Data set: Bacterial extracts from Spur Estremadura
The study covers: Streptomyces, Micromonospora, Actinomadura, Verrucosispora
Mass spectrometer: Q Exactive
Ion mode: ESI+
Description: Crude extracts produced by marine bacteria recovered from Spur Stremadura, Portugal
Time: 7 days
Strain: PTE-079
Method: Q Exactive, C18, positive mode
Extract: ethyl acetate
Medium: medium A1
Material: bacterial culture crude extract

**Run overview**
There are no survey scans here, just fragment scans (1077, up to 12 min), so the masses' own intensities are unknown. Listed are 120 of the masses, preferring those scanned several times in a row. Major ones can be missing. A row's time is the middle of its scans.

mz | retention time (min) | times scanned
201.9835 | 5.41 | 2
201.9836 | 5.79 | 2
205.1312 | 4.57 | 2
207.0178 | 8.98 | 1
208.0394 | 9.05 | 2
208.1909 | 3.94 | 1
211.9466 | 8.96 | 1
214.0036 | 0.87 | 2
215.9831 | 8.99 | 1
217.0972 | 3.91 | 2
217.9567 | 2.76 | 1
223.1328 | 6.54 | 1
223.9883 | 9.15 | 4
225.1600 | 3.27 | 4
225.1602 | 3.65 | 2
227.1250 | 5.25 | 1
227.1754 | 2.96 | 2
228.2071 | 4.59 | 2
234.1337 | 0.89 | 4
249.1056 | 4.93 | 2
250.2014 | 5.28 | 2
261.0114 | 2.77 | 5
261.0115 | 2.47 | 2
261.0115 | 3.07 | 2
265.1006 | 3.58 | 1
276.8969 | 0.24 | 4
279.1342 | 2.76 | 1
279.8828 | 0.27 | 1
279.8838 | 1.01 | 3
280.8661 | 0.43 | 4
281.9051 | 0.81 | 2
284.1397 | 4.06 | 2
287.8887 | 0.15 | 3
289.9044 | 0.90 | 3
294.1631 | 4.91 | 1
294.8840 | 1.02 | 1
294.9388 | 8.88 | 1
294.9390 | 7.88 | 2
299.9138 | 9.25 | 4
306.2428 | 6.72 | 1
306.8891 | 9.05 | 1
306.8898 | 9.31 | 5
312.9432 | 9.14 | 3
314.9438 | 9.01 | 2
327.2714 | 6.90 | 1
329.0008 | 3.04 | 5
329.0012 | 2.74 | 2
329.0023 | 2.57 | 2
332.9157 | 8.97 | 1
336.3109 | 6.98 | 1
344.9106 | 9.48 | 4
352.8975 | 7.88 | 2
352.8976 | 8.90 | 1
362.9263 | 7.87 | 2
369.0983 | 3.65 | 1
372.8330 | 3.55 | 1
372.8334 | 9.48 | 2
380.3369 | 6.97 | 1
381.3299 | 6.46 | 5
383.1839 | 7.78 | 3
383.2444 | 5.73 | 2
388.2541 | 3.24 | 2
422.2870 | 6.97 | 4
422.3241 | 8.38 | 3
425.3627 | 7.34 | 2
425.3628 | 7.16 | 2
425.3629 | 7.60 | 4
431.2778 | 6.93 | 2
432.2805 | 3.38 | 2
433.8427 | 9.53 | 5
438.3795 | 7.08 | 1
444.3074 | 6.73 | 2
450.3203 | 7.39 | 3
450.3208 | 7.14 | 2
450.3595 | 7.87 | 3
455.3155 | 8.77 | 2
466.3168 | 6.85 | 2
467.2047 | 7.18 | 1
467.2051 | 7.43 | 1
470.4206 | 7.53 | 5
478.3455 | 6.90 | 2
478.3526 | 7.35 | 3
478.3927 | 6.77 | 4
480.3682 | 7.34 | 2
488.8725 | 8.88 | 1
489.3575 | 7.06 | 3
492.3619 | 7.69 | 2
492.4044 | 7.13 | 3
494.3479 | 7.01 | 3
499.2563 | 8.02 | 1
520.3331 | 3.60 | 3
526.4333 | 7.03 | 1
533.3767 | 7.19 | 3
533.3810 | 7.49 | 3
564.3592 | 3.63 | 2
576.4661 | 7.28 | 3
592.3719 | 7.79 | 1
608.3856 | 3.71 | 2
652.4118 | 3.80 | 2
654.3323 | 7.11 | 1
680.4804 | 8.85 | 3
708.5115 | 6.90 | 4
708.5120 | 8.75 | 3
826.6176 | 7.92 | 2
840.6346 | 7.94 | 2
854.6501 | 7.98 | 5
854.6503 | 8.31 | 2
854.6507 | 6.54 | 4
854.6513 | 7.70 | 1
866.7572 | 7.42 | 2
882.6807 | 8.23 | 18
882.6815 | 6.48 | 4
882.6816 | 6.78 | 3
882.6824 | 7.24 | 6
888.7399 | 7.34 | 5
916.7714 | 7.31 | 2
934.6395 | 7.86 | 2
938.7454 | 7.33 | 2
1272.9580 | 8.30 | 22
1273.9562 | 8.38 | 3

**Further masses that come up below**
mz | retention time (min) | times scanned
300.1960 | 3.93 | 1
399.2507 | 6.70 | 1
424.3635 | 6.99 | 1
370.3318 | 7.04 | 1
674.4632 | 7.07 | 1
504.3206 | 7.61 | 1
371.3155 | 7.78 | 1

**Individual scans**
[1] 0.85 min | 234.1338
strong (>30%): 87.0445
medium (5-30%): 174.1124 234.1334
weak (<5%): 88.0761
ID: Tentatively 2-[2-acetyloxyethyl(2-hydroxyethyl)amino]ethyl acetate, CC(=O)OCCN(CCO)CCOC(C)=O (C10H19NO5, [M+H]+). (p = 0.64).
Ranked candidates for C10H19NO5 [M+H]+: 2-[2-acetyloxyethyl(2-hydroxyethyl)amino]ethyl acetate, CC(=O)OCCN(CCO)CCOC(C)=O, p=0.64; none of these, p=0.36
Peak assignments: 87.0445: C4H7O2+; 174.1124: C8H16NO3+ (C2H4O2 lost); 234.1334: C10H20NO5+ precursor

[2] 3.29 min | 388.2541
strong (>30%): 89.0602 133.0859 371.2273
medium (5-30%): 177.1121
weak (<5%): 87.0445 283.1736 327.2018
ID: Best structure, with high confidence: Octaethylene glycol, OCCOCCOCCOCCOCCOCCOCCOCCO (C16H34O9, [M+NH4]+). (p = 0.91). Likely class: Organooxygen compounds.
Ranked candidates for C16H34O9 [M+NH4]+: Octaethylene glycol, OCCOCCOCCOCCOCCOCCOCCOCCO, p=0.91; none of these, p=0.09
Peak assignments: 87.0445: C4H7O2+; 89.0602: C4H9O2+ from *CCOCCO; 133.0859: C6H13O3+ from *CCOCCOCCO; 177.1121: C8H17O4+ from *CCOCCOCCOCCO; 371.2273: C16H35O9+ (NH3 lost)

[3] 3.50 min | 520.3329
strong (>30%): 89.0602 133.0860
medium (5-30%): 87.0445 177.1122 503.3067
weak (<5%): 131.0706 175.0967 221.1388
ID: Neutral formula C22H46O12 ([M+NH4]+); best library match undecaethylene glycol, SMILES OCCOCCOCCOCCOCCOCCOCCOCCOCCOCCOCCO.
Peak assignments: 87.0445: C4H7O2+; 89.0602: C4H9O2+ from *CCOCCO; 131.0706: C6H11O3+; 133.0860: C6H13O3+ from *CCOCCOCCO; 175.0967: C8H15O4+; 177.1122: C8H17O4+ from *CCOCCOCCOCCO; 221.1388: C10H21O5+ from *CCOCCOCCOCCOCCO; 503.3067: C22H47O12+ (NH3 lost)

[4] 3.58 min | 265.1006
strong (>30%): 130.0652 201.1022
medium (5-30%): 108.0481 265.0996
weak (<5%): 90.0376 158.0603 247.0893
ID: [M+H]+ of C13H16N2O2S, probably 2-(1H-indol-3-yl)-N-(2-methylsulfinylethyl)acetamide, CS(=O)CCNC(=O)Cc1c[nH]c2ccccc12. (p = 0.73). Likely class: Indoles and derivatives.
Ranked candidates for C13H16N2O2S [M+H]+: 2-(1H-indol-3-yl)-N-(2-methylsulfinylethyl)acetamide, CS(=O)CCNC(=O)Cc1c[nH]c2ccccc12, p=0.73; none of these, p=0.27
Peak assignments: 108.0481: C3H10NOS+; 130.0652: C9H8N+ indolylmethyl (quinolinium); 158.0603: C10H8NO+ from *C(=O)Cc1c[nH]c2ccccc12; 201.1022: C12H13N2O+ from *CCNC(=O)Cc1c[nH]c2ccccc12; 265.0996: C13H17N2O2S+ precursor

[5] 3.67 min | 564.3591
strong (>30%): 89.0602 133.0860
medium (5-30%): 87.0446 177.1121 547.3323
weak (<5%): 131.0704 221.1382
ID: [M+NH4]+ of dodecaethylene glycol (C24H50O13); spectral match. O(CCOCCOCCO)CCOCCOCCOCCOCCOCCOCCOCCOCCO.
Peak assignments: 87.0446: C4H7O2+; 89.0602: C4H9O2+ from *CCOCCO; 131.0704: C6H11O3+; 133.0860: C6H13O3+ from *CCOCCOCCO; 177.1121: C8H17O4+ from *CCOCCOCCOCCO; 221.1382: C10H21O5+ from *CCOCCOCCOCCOCCO; 547.3323: C24H51O13+ (NH3 lost)

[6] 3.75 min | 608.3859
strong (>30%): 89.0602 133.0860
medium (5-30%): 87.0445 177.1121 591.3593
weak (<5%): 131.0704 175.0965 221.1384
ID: C26H54O14, [M+NH4]+: HO-PEG13-OH or an isomer (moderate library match). OCCOCCOCCOCCOCCOCCOCCOCCOCCOCCOCCOCCOCCO.
Peak assignments: 87.0445: C4H7O2+; 89.0602: C4H9O2+; 133.0860: C6H13O3+; 177.1121: C8H17O4+; 221.1384: C10H21O5+

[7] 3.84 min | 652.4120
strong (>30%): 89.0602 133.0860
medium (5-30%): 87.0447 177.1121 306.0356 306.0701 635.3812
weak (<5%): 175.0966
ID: [M+NH4]+ of C28H58O15. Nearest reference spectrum HO-PEG14-OH, OCCOCCOCCOCCOCCOCCOCCOCCOCCOCCOCCOCCOCCOCCO; the fit is partial, so an isomer is as likely.
Peak assignments: 87.0447: C4H7O2+; 89.0602: C4H9O2+; 133.0860: C6H13O3+; 175.0966: C8H15O4+; 177.1121: C8H17O4+

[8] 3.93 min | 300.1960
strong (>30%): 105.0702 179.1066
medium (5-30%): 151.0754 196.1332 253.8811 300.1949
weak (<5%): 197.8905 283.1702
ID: Tentatively 1-(3,4-dimethoxyphenyl)-N-(1-phenylethyl)propan-2-amine, COc1ccc(CC(C)NC(C)c2ccccc2)cc1OC (C19H25NO2, [M+H]+). (p = 0.58). Likely class: Benzene and substituted derivatives.
Ranked candidates for C19H25NO2 [M+H]+: 1-(3,4-dimethoxyphenyl)-N-(1-phenylethyl)propan-2-amine, COc1ccc(CC(C)NC(C)c2ccccc2)cc1OC, p=0.58; none of these, p=0.42
Peak assignments: 105.0702: C8H9+; 151.0754: C9H11O2+; 179.1066: C11H15O2+; 196.1332: C11H18NO2+; 300.1949: C19H26NO2+ precursor

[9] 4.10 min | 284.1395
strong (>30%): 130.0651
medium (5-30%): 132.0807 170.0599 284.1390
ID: [M+H]+ of cyclo(L-Trp-L-Pro) (C16H17N3O2); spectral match. O=C1NC(Cc2c[nH]c3ccccc23)C(=O)N2CCCC12.
Peak assignments: 130.0651: C9H8N+ indolylmethyl (quinolinium); 132.0807: C9H10N+ from *Cc1c[nH]c2ccccc12; 170.0599: C11H8NO+; 284.1390: C16H18N3O2+ precursor

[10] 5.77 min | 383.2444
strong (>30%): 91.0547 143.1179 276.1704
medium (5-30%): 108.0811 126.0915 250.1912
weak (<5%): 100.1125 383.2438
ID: [M+H]+ of C22H30N4O2, probably 1-benzyl-3-[6-(benzylcarbamoylamino)hexyl]urea, O=C(NCCCCCCNC(=O)NCc1ccccc1)NCc1ccccc1. (p = 0.74).
Ranked candidates for C22H30N4O2 [M+H]+: 1-benzyl-3-[6-(benzylcarbamoylamino)hexyl]urea, O=C(NCCCCCCNC(=O)NCc1ccccc1)NCc1ccccc1, p=0.74; none of these, p=0.26
Peak assignments: 91.0547: C7H7+ benzyl/tropylium; 108.0811: C7H10N+ from *NCc1ccccc1; 126.0915: C7H12NO+; 143.1179: C7H15N2O+; 250.1912: C14H24N3O+ from *NCCCCCCNC(=O)NCc1ccccc1; 276.1704: C15H22N3O2+ from *C(=O)NCCCCCCNC(=O)NCc1ccccc1; 383.2438: C22H31N4O2+ precursor

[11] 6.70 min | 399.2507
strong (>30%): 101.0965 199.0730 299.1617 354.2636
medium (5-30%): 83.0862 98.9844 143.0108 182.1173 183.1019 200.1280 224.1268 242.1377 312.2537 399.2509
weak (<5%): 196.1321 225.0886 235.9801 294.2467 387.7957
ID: Formula C18H39O7P, ion [M+H]+. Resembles Tri(butoxyethyl)phosphate (CCCCOCCOP(=O)(OCCOCCCC)OCCOCCCC) but not peak for peak; possibly an isomer. Compound class: Organic acids and derivatives > Organic phosphoric acids and derivatives.
Peak assignments: 83.0862: C6H11+; 98.9844: H4O4P+; 101.0965: C6H13O+; 143.0108: C2H8O5P+; 199.0730: C6H16O5P+; 225.0886: C8H18O5P+; 299.1617: C12H28O6P+; 399.2509: C18H40O7P+ precursor

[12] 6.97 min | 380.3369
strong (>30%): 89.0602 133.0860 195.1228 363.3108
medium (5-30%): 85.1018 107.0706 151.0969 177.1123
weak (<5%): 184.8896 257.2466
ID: Likely 3,6,9,12-Tetraoxatetracosan-1-ol, CCCCCCCCCCCCOCCOCCOCCOCCO or a close isomer (C20H42O5, [M+NH4]+). (p = 0.73). Likely class: Organooxygen compounds.
Peak assignments: 85.1018: C6H13+; 107.0706: C4H11O3+; 151.0969: C6H15O4+; 195.1228: C8H19O5+; 363.3108: C20H43O5+ (NH3 lost)

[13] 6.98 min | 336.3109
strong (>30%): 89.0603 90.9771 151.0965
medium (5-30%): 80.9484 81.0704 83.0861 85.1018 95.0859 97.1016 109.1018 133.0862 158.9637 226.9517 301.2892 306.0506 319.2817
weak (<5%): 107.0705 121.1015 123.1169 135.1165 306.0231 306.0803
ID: Tentatively Triethylene Glycol Monododecyl Ether, CCCCCCCCCCCCOCCOCCOCCO or a related isomer (C18H38O4, [M+NH4]+). (p = 0.61). Likely class: Organooxygen compounds.
Peak assignments: 81.0704: C6H9+; 83.0861: C6H11+; 85.1018: C6H13+; 95.0859: C7H11+; 97.1016: C7H13+; 107.0705: C4H11O3+; 109.1018: C8H13+; 123.1169: C9H15+; 151.0965: C6H15O4+

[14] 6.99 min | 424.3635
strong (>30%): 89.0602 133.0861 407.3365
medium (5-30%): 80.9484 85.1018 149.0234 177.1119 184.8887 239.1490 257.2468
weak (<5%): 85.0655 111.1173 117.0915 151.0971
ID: Tentatively Laureth-5, CCCCCCCCCCCCOCCOCCOCCOCCOCCO or a related isomer (C22H46O6, [M+NH4]+). (p = 0.67). Likely class: Organooxygen compounds.
Peak assignments: 85.0655: C5H9O+; 85.1018: C6H13+; 117.0915: C6H13O2+; 239.1490: C10H23O6+; 407.3365: C22H47O6+ (NH3 lost)

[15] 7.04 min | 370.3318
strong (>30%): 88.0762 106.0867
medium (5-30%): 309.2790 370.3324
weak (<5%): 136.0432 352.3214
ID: Probably FA 18:1 amide of diethanolamine, C22H43NO3, as [M+H]+. (p = 0.77).
Peak assignments: 88.0762: C4H10NO+; 106.0867: C4H12NO2+; 309.2790: C20H37O2+ (C2H7NO lost); 352.3214: C22H42NO2+ (H2O lost); 370.3324: C22H44NO3+ precursor

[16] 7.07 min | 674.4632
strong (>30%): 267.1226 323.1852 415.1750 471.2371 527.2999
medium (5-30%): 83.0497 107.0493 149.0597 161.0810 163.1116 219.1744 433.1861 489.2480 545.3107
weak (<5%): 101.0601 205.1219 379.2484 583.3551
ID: [M+NH4]+ of C39H60O8, probably CC(C)(C)c1cc(CCC(=O)OCC(CO)(CO)COC(=O)CCc2cc(C(C)(C)C)c(O)c(C(C)(C)C)c2)cc(C(C)(C)C)c1O. (p = 0.77). Likely class: Benzene and substituted derivatives.
Ranked candidates for C39H60O8 [M+NH4]+: CC(C)(C)c1cc(CCC(=O)OCC(CO)(CO)COC(=O)CCc2cc(C(C)(C)C)c(O)c(C(C)(C)C)c2)cc(C(C)(C)C)c1O, p=0.77; none of these, p=0.23
Peak assignments: 83.0497: C5H7O+; 101.0601: C5H9O2+; 107.0493: C7H7O+ hydroxybenzyl; 149.0597: C9H9O2+; 161.0810: C7H13O4+; 163.1116: C11H15O+; 219.1744: C15H23O+ from *Cc1cc(C(C)(C)C)c(O)c(C(C)(C)C)c1; 267.1226: C14H19O5+; 323.1852: C18H27O5+; 379.2484: C22H35O5+; 433.1861: C23H29O8+; 489.2480: C27H37O8+; 545.3107: C31H45O8+

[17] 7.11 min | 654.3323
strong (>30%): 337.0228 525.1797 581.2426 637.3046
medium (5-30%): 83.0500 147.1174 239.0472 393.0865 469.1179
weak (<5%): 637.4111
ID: Tentatively CC(C)(C)c1ccc(OP2(=O)OCC3(CO2)COP(=O)(Oc2ccc(C(C)(C)C)cc2C(C)(C)C)OC3)c(C(C)(C)C)c1 (C33H50O8P2, [M+NH4]+). (p = 0.66). Likely class: Organic phosphoric acids and derivatives.
Ranked candidates for C33H50O8P2 [M+NH4]+: CC(C)(C)c1ccc(OP2(=O)OCC3(CO2)COP(=O)(Oc2ccc(C(C)(C)C)cc2C(C)(C)C)OC3)c(C(C)(C)C)c1, p=0.66; none of these, p=0.34
Peak assignments: 83.0500: C5H7O+; 147.1174: C11H15+; 239.0472: C11H12O4P+; 337.0228: C11H15O8P2+; 393.0865: C15H23O8P2+; 469.1179: C21H27O8P2+; 525.1797: C25H35O8P2+; 581.2426: C29H43O8P2+ (C4H11N lost); 637.3046: C33H51O8P2+ (NH3 lost)

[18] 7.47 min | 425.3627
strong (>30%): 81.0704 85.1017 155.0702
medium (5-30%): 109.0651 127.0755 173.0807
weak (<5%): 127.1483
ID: [M+H]+ of C26H48O4, probably DINCH, CC(C)CCCCCCOC(=O)C1CCCCC1C(=O)OCCCCCCC(C)C. (p = 0.82).
Ranked candidates for C26H48O4 [M+H]+: DINCH, CC(C)CCCCCCOC(=O)C1CCCCC1C(=O)OCCCCCCC(C)C, p=0.82; dinonyl cyclohexane-1,2-dicarboxylate, CCCCCCCCCOC(=O)C1CCCCC1C(=O)OCCCCCCCCC, p=0.04; none of these, p=0.14
Peak assignments: 81.0704: C6H9+; 85.1017: C6H13+ from *CCCC(C)C; 109.0651: C7H9O+; 127.0755: C7H11O2+; 127.1483: C9H19+ from *CCCCCCC(C)C; 155.0702: C8H11O3+; 173.0807: C8H13O4+

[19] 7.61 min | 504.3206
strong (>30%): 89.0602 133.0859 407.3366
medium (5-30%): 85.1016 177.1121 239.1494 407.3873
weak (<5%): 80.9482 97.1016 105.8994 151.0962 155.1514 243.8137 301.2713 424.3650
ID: Likely C12-alkyl-5-ethoxy-sulfate, CCCCCCCCCCCCOCCOCCOCCOCCOCCOS(=O)(=O)O or a close isomer (C22H46O9S, [M+NH4]+). (p = 0.73). Likely class: Organic sulfuric acids and derivatives.
Peak assignments: 85.1016: C6H13+; 89.0602: C4H9O2+; 97.1016: C7H13+; 133.0859: C6H13O3+; 151.0962: C6H15O4+; 177.1121: C8H17O4+; 239.1494: C10H23O6+; 407.3366: C22H47O6+ (H3NO3S lost)

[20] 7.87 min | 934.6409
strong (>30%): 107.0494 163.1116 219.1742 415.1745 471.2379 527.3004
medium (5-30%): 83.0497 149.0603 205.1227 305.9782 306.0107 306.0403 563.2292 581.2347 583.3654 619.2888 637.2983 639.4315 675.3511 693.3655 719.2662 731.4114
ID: [M+NH4]+ of C56H84O10, probably CC(C)(C)c1cc(CCC(=O)OCC(CO)(COC(=O)CCc2cc(C(C)(C)C)c(O)c(C(C)(C)C)c2)COC(=O)CCc2cc(C(C)(C)C)c(O)c(C(C)(C)C)c2)cc(C(C)(C)C)c1O. (p = 0.74).
Ranked candidates for C56H84O10 [M+NH4]+: CC(C)(C)c1cc(CCC(=O)OCC(CO)(COC(=O)CCc2cc(C(C)(C)C)c(O)c(C(C)(C)C)c2)COC(=O)CCc2cc(C(C)(C)C)c(O)c(C(C)(C)C)c2)cc(C(C)(C)C)c1O, p=0.74; none of these, p=0.26
Peak assignments: 83.0497: C5H7O+; 107.0494: C7H7O+ hydroxybenzyl; 149.0603: C9H9O2+; 163.1116: C11H15O+; 205.1227: C13H17O2+; 219.1742: C15H23O+ from *Cc1cc(C(C)(C)C)c(O)c(C(C)(C)C)c1; 415.1745: C23H27O7+; 471.2379: C27H35O7+; 527.3004: C31H43O7+; 583.3654: C35H51O7+; 637.2983: C36H45O10+; 693.3655: C40H53O10+

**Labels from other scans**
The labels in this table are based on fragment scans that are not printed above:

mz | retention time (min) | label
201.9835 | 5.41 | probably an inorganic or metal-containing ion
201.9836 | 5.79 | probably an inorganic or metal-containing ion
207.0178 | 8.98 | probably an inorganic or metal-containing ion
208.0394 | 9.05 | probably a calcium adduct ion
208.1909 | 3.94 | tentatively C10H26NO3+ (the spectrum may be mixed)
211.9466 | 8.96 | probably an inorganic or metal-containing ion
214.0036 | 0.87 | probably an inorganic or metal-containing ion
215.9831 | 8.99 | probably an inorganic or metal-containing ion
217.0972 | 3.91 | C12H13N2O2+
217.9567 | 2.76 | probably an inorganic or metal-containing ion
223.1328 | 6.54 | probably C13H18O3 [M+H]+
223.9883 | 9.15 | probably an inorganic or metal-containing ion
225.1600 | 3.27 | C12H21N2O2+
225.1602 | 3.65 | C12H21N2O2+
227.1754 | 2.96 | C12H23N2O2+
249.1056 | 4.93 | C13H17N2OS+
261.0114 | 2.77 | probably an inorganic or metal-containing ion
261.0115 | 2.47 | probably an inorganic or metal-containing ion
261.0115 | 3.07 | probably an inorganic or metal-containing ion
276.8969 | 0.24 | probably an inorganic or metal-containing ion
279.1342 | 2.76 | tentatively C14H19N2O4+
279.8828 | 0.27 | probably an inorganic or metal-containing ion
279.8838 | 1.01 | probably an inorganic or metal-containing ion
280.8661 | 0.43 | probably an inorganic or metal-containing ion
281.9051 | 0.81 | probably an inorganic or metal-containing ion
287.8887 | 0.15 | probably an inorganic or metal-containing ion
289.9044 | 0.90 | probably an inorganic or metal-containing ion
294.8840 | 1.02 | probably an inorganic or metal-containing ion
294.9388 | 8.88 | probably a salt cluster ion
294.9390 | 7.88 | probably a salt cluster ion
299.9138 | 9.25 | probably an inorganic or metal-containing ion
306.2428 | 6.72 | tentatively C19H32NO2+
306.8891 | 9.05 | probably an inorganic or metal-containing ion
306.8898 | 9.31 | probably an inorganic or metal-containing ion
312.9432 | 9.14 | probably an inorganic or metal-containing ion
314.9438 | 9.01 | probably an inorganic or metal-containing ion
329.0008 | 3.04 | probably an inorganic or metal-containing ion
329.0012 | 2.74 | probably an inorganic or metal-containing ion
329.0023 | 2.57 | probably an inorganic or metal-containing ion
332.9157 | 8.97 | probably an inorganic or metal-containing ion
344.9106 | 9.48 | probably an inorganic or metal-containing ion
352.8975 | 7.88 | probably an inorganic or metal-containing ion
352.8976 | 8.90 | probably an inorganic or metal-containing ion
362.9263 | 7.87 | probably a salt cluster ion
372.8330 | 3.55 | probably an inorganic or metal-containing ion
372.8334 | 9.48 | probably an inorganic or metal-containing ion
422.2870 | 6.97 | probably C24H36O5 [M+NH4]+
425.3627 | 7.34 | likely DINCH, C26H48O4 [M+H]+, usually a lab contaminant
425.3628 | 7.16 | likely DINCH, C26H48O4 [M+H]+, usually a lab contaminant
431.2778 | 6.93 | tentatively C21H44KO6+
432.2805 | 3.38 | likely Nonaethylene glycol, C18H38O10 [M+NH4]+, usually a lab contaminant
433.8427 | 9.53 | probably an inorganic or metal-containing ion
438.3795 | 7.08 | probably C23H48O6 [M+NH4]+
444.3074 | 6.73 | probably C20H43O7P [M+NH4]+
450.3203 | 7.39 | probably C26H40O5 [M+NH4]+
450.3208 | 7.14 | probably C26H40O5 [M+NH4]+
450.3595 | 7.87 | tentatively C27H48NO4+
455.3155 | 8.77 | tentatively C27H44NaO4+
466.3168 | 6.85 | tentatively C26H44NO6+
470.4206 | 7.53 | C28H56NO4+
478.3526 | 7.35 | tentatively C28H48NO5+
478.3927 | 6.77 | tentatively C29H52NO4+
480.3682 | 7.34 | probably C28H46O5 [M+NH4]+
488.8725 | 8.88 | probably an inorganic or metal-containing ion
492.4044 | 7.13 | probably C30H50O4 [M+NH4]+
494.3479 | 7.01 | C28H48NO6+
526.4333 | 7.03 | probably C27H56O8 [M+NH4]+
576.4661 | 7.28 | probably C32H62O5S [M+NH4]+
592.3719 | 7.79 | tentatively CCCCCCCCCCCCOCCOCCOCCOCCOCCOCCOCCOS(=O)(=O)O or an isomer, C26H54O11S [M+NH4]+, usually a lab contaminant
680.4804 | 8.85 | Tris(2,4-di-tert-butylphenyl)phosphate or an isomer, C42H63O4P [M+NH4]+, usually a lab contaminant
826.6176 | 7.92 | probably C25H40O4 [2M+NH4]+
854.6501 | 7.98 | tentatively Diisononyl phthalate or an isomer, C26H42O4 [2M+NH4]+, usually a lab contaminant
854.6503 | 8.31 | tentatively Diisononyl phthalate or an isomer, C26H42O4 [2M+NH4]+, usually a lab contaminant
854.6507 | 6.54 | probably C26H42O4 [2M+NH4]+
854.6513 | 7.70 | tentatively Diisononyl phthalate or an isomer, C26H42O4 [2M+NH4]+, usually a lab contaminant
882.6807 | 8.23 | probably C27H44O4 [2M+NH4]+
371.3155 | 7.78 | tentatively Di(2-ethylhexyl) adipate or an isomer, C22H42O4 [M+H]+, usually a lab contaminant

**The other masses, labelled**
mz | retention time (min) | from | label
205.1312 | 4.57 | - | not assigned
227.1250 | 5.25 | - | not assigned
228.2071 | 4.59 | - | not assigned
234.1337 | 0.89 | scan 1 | tentatively 2-[2-acetyloxyethyl(2-hydroxyethyl)amino]ethyl acetate, C10H19NO5 [M+H]+
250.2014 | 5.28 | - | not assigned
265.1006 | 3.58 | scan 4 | likely 2-(1H-indol-3-yl)-N-(2-methylsulfinylethyl)acetamide, C13H16N2O2S [M+H]+
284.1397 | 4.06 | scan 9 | putatively cyclo(L-Trp-L-Pro), C16H17N3O2 [M+H]+
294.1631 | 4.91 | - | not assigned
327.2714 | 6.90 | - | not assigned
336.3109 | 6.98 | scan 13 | tentatively Triethylene Glycol Monododecyl Ether or an isomer, C18H38O4 [M+NH4]+, usually a lab contaminant
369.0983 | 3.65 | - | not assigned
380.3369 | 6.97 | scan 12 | likely 3,6,9,12-Tetraoxatetracosan-1-ol or an isomer, C20H42O5 [M+NH4]+, usually a lab contaminant
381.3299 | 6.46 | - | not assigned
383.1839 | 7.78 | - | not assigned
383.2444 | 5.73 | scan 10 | likely 1-benzyl-3-[6-(benzylcarbamoylamino)hexyl]urea, C22H30N4O2 [M+H]+, usually a lab contaminant
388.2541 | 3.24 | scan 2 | Octaethylene glycol, C16H34O9 [M+NH4]+, usually a lab contaminant
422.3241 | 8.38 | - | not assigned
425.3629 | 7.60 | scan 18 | likely DINCH, C26H48O4 [M+H]+, usually a lab contaminant
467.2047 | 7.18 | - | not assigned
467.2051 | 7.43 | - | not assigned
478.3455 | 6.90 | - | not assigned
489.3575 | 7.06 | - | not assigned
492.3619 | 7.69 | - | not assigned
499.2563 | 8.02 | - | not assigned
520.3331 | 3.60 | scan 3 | putatively undecaethylene glycol, C22H46O12 [M+NH4]+, usually a lab contaminant
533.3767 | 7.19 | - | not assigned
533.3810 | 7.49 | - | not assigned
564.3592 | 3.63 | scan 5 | putatively dodecaethylene glycol, C24H50O13 [M+NH4]+, usually a lab contaminant
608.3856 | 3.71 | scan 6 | tentatively HO-PEG13-OH or an isomer, C26H54O14 [M+NH4]+, usually a lab contaminant
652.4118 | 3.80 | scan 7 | tentatively HO-PEG14-OH or an isomer, C28H58O15 [M+NH4]+, usually a lab contaminant
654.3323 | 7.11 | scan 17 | tentatively CC(C)(C)c1ccc(OP2(=O)OCC3(CO2)COP(=O)(Oc2ccc(C(C)(C)C)cc2C(C)(C)C)OC3)c(C(C)(C)C)c1, C33H50O8P2 [M+NH4]+, usually a lab contaminant
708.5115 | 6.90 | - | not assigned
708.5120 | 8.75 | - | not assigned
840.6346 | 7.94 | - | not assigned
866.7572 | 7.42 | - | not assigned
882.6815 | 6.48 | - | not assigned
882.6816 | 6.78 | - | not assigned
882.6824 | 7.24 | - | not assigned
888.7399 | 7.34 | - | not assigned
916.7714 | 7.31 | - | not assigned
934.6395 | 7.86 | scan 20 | likely CC(C)(C)c1cc(CCC(=O)OCC(CO)(COC(=O)CCc2cc(C(C)(C)C)c(O)c(C(C)(C)C)c2)COC(=O)CCc2cc(C(C)(C)C)c(O)c(C(C)(C)C)c2)cc(C(C)(C)C)c1O, C56H84O10 [M+NH4]+, usually a lab contaminant
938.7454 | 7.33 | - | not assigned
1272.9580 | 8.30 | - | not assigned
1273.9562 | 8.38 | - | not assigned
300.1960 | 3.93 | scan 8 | tentatively 1-(3,4-dimethoxyphenyl)-N-(1-phenylethyl)propan-2-amine, C19H25NO2 [M+H]+
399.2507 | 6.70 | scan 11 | tentatively Tri(butoxyethyl)phosphate or an isomer, C18H39O7P [M+H]+, usually a lab contaminant
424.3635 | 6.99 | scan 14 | tentatively Laureth-5 or an isomer, C22H46O6 [M+NH4]+, usually a lab contaminant
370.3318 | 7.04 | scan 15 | likely FA 18:1 amide of diethanolamine, C22H43NO3 [M+H]+, usually a lab contaminant
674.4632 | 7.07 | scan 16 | likely CC(C)(C)c1cc(CCC(=O)OCC(CO)(CO)COC(=O)CCc2cc(C(C)(C)C)c(O)c(C(C)(C)C)c2)cc(C(C)(C)C)c1O, C39H60O8 [M+NH4]+, usually a lab contaminant
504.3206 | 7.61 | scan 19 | likely C12-alkyl-5-ethoxy-sulfate or an isomer, C22H46O9S [M+NH4]+, usually a lab contaminant

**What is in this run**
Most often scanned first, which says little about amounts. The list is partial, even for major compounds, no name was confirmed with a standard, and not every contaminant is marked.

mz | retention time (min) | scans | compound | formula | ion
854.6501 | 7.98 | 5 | tentatively Diisononyl phthalate or an isomer, usually a lab contaminant | C26H42O4 | [2M+NH4]+
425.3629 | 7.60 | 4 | likely DINCH, usually a lab contaminant | C26H48O4 | [M+H]+
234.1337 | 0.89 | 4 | tentatively 2-[2-acetyloxyethyl(2-hydroxyethyl)amino]ethyl acetate | C10H19NO5 | [M+H]+
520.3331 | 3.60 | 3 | putatively undecaethylene glycol, usually a lab contaminant | C22H46O12 | [M+NH4]+
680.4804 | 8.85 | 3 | Tris(2,4-di-tert-butylphenyl)phosphate or an isomer, usually a lab contaminant | C42H63O4P | [M+NH4]+
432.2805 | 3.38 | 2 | likely Nonaethylene glycol, usually a lab contaminant | C18H38O10 | [M+NH4]+
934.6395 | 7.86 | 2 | likely CC(C)(C)c1cc(CCC(=O)OCC(CO)(COC(=O)CCc2cc(C(C)(C)C)c(O)c(C(C)(C)C)c2)COC(=O)CCc2cc(C(C)(C)C)c(O)c(C(C)(C)C)c2)cc(C(C)(C)C)c1O, usually a lab contaminant | C56H84O10 | [M+NH4]+
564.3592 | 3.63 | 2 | putatively dodecaethylene glycol, usually a lab contaminant | C24H50O13 | [M+NH4]+
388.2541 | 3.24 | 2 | Octaethylene glycol, usually a lab contaminant | C16H34O9 | [M+NH4]+
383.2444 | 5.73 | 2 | likely 1-benzyl-3-[6-(benzylcarbamoylamino)hexyl]urea, usually a lab contaminant | C22H30N4O2 | [M+H]+
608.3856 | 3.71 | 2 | tentatively HO-PEG13-OH or an isomer, usually a lab contaminant | C26H54O14 | [M+NH4]+
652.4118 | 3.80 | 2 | tentatively HO-PEG14-OH or an isomer, usually a lab contaminant | C28H58O15 | [M+NH4]+
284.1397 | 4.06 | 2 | putatively cyclo(L-Trp-L-Pro) | C16H17N3O2 | [M+H]+
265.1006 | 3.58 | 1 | likely 2-(1H-indol-3-yl)-N-(2-methylsulfinylethyl)acetamide | C13H16N2O2S | [M+H]+
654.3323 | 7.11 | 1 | tentatively CC(C)(C)c1ccc(OP2(=O)OCC3(CO2)COP(=O)(Oc2ccc(C(C)(C)C)cc2C(C)(C)C)OC3)c(C(C)(C)C)c1, usually a lab contaminant | C33H50O8P2 | [M+NH4]+
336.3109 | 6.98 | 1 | tentatively Triethylene Glycol Monododecyl Ether or an isomer, usually a lab contaminant | C18H38O4 | [M+NH4]+
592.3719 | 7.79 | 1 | tentatively CCCCCCCCCCCCOCCOCCOCCOCCOCCOCCOCCOS(=O)(=O)O or an isomer, usually a lab contaminant | C26H54O11S | [M+NH4]+
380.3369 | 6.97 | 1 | likely 3,6,9,12-Tetraoxatetracosan-1-ol or an isomer, usually a lab contaminant | C20H42O5 | [M+NH4]+
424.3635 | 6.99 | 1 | tentatively Laureth-5 or an isomer, usually a lab contaminant | C22H46O6 | [M+NH4]+
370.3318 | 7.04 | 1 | likely FA 18:1 amide of diethanolamine, usually a lab contaminant | C22H43NO3 | [M+H]+
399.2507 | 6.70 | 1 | tentatively Tri(butoxyethyl)phosphate or an isomer, usually a lab contaminant | C18H39O7P | [M+H]+
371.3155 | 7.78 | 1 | tentatively Di(2-ethylhexyl) adipate or an isomer, usually a lab contaminant | C22H42O4 | [M+H]+
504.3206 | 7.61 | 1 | likely C12-alkyl-5-ethoxy-sulfate or an isomer, usually a lab contaminant | C22H46O9S | [M+NH4]+
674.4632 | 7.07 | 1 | likely CC(C)(C)c1cc(CCC(=O)OCC(CO)(CO)COC(=O)CCc2cc(C(C)(C)C)c(O)c(C(C)(C)C)c2)cc(C(C)(C)C)c1O, usually a lab contaminant | C39H60O8 | [M+NH4]+
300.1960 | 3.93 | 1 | tentatively 1-(3,4-dimethoxyphenyl)-N-(1-phenylethyl)propan-2-amine | C19H25NO2 | [M+H]+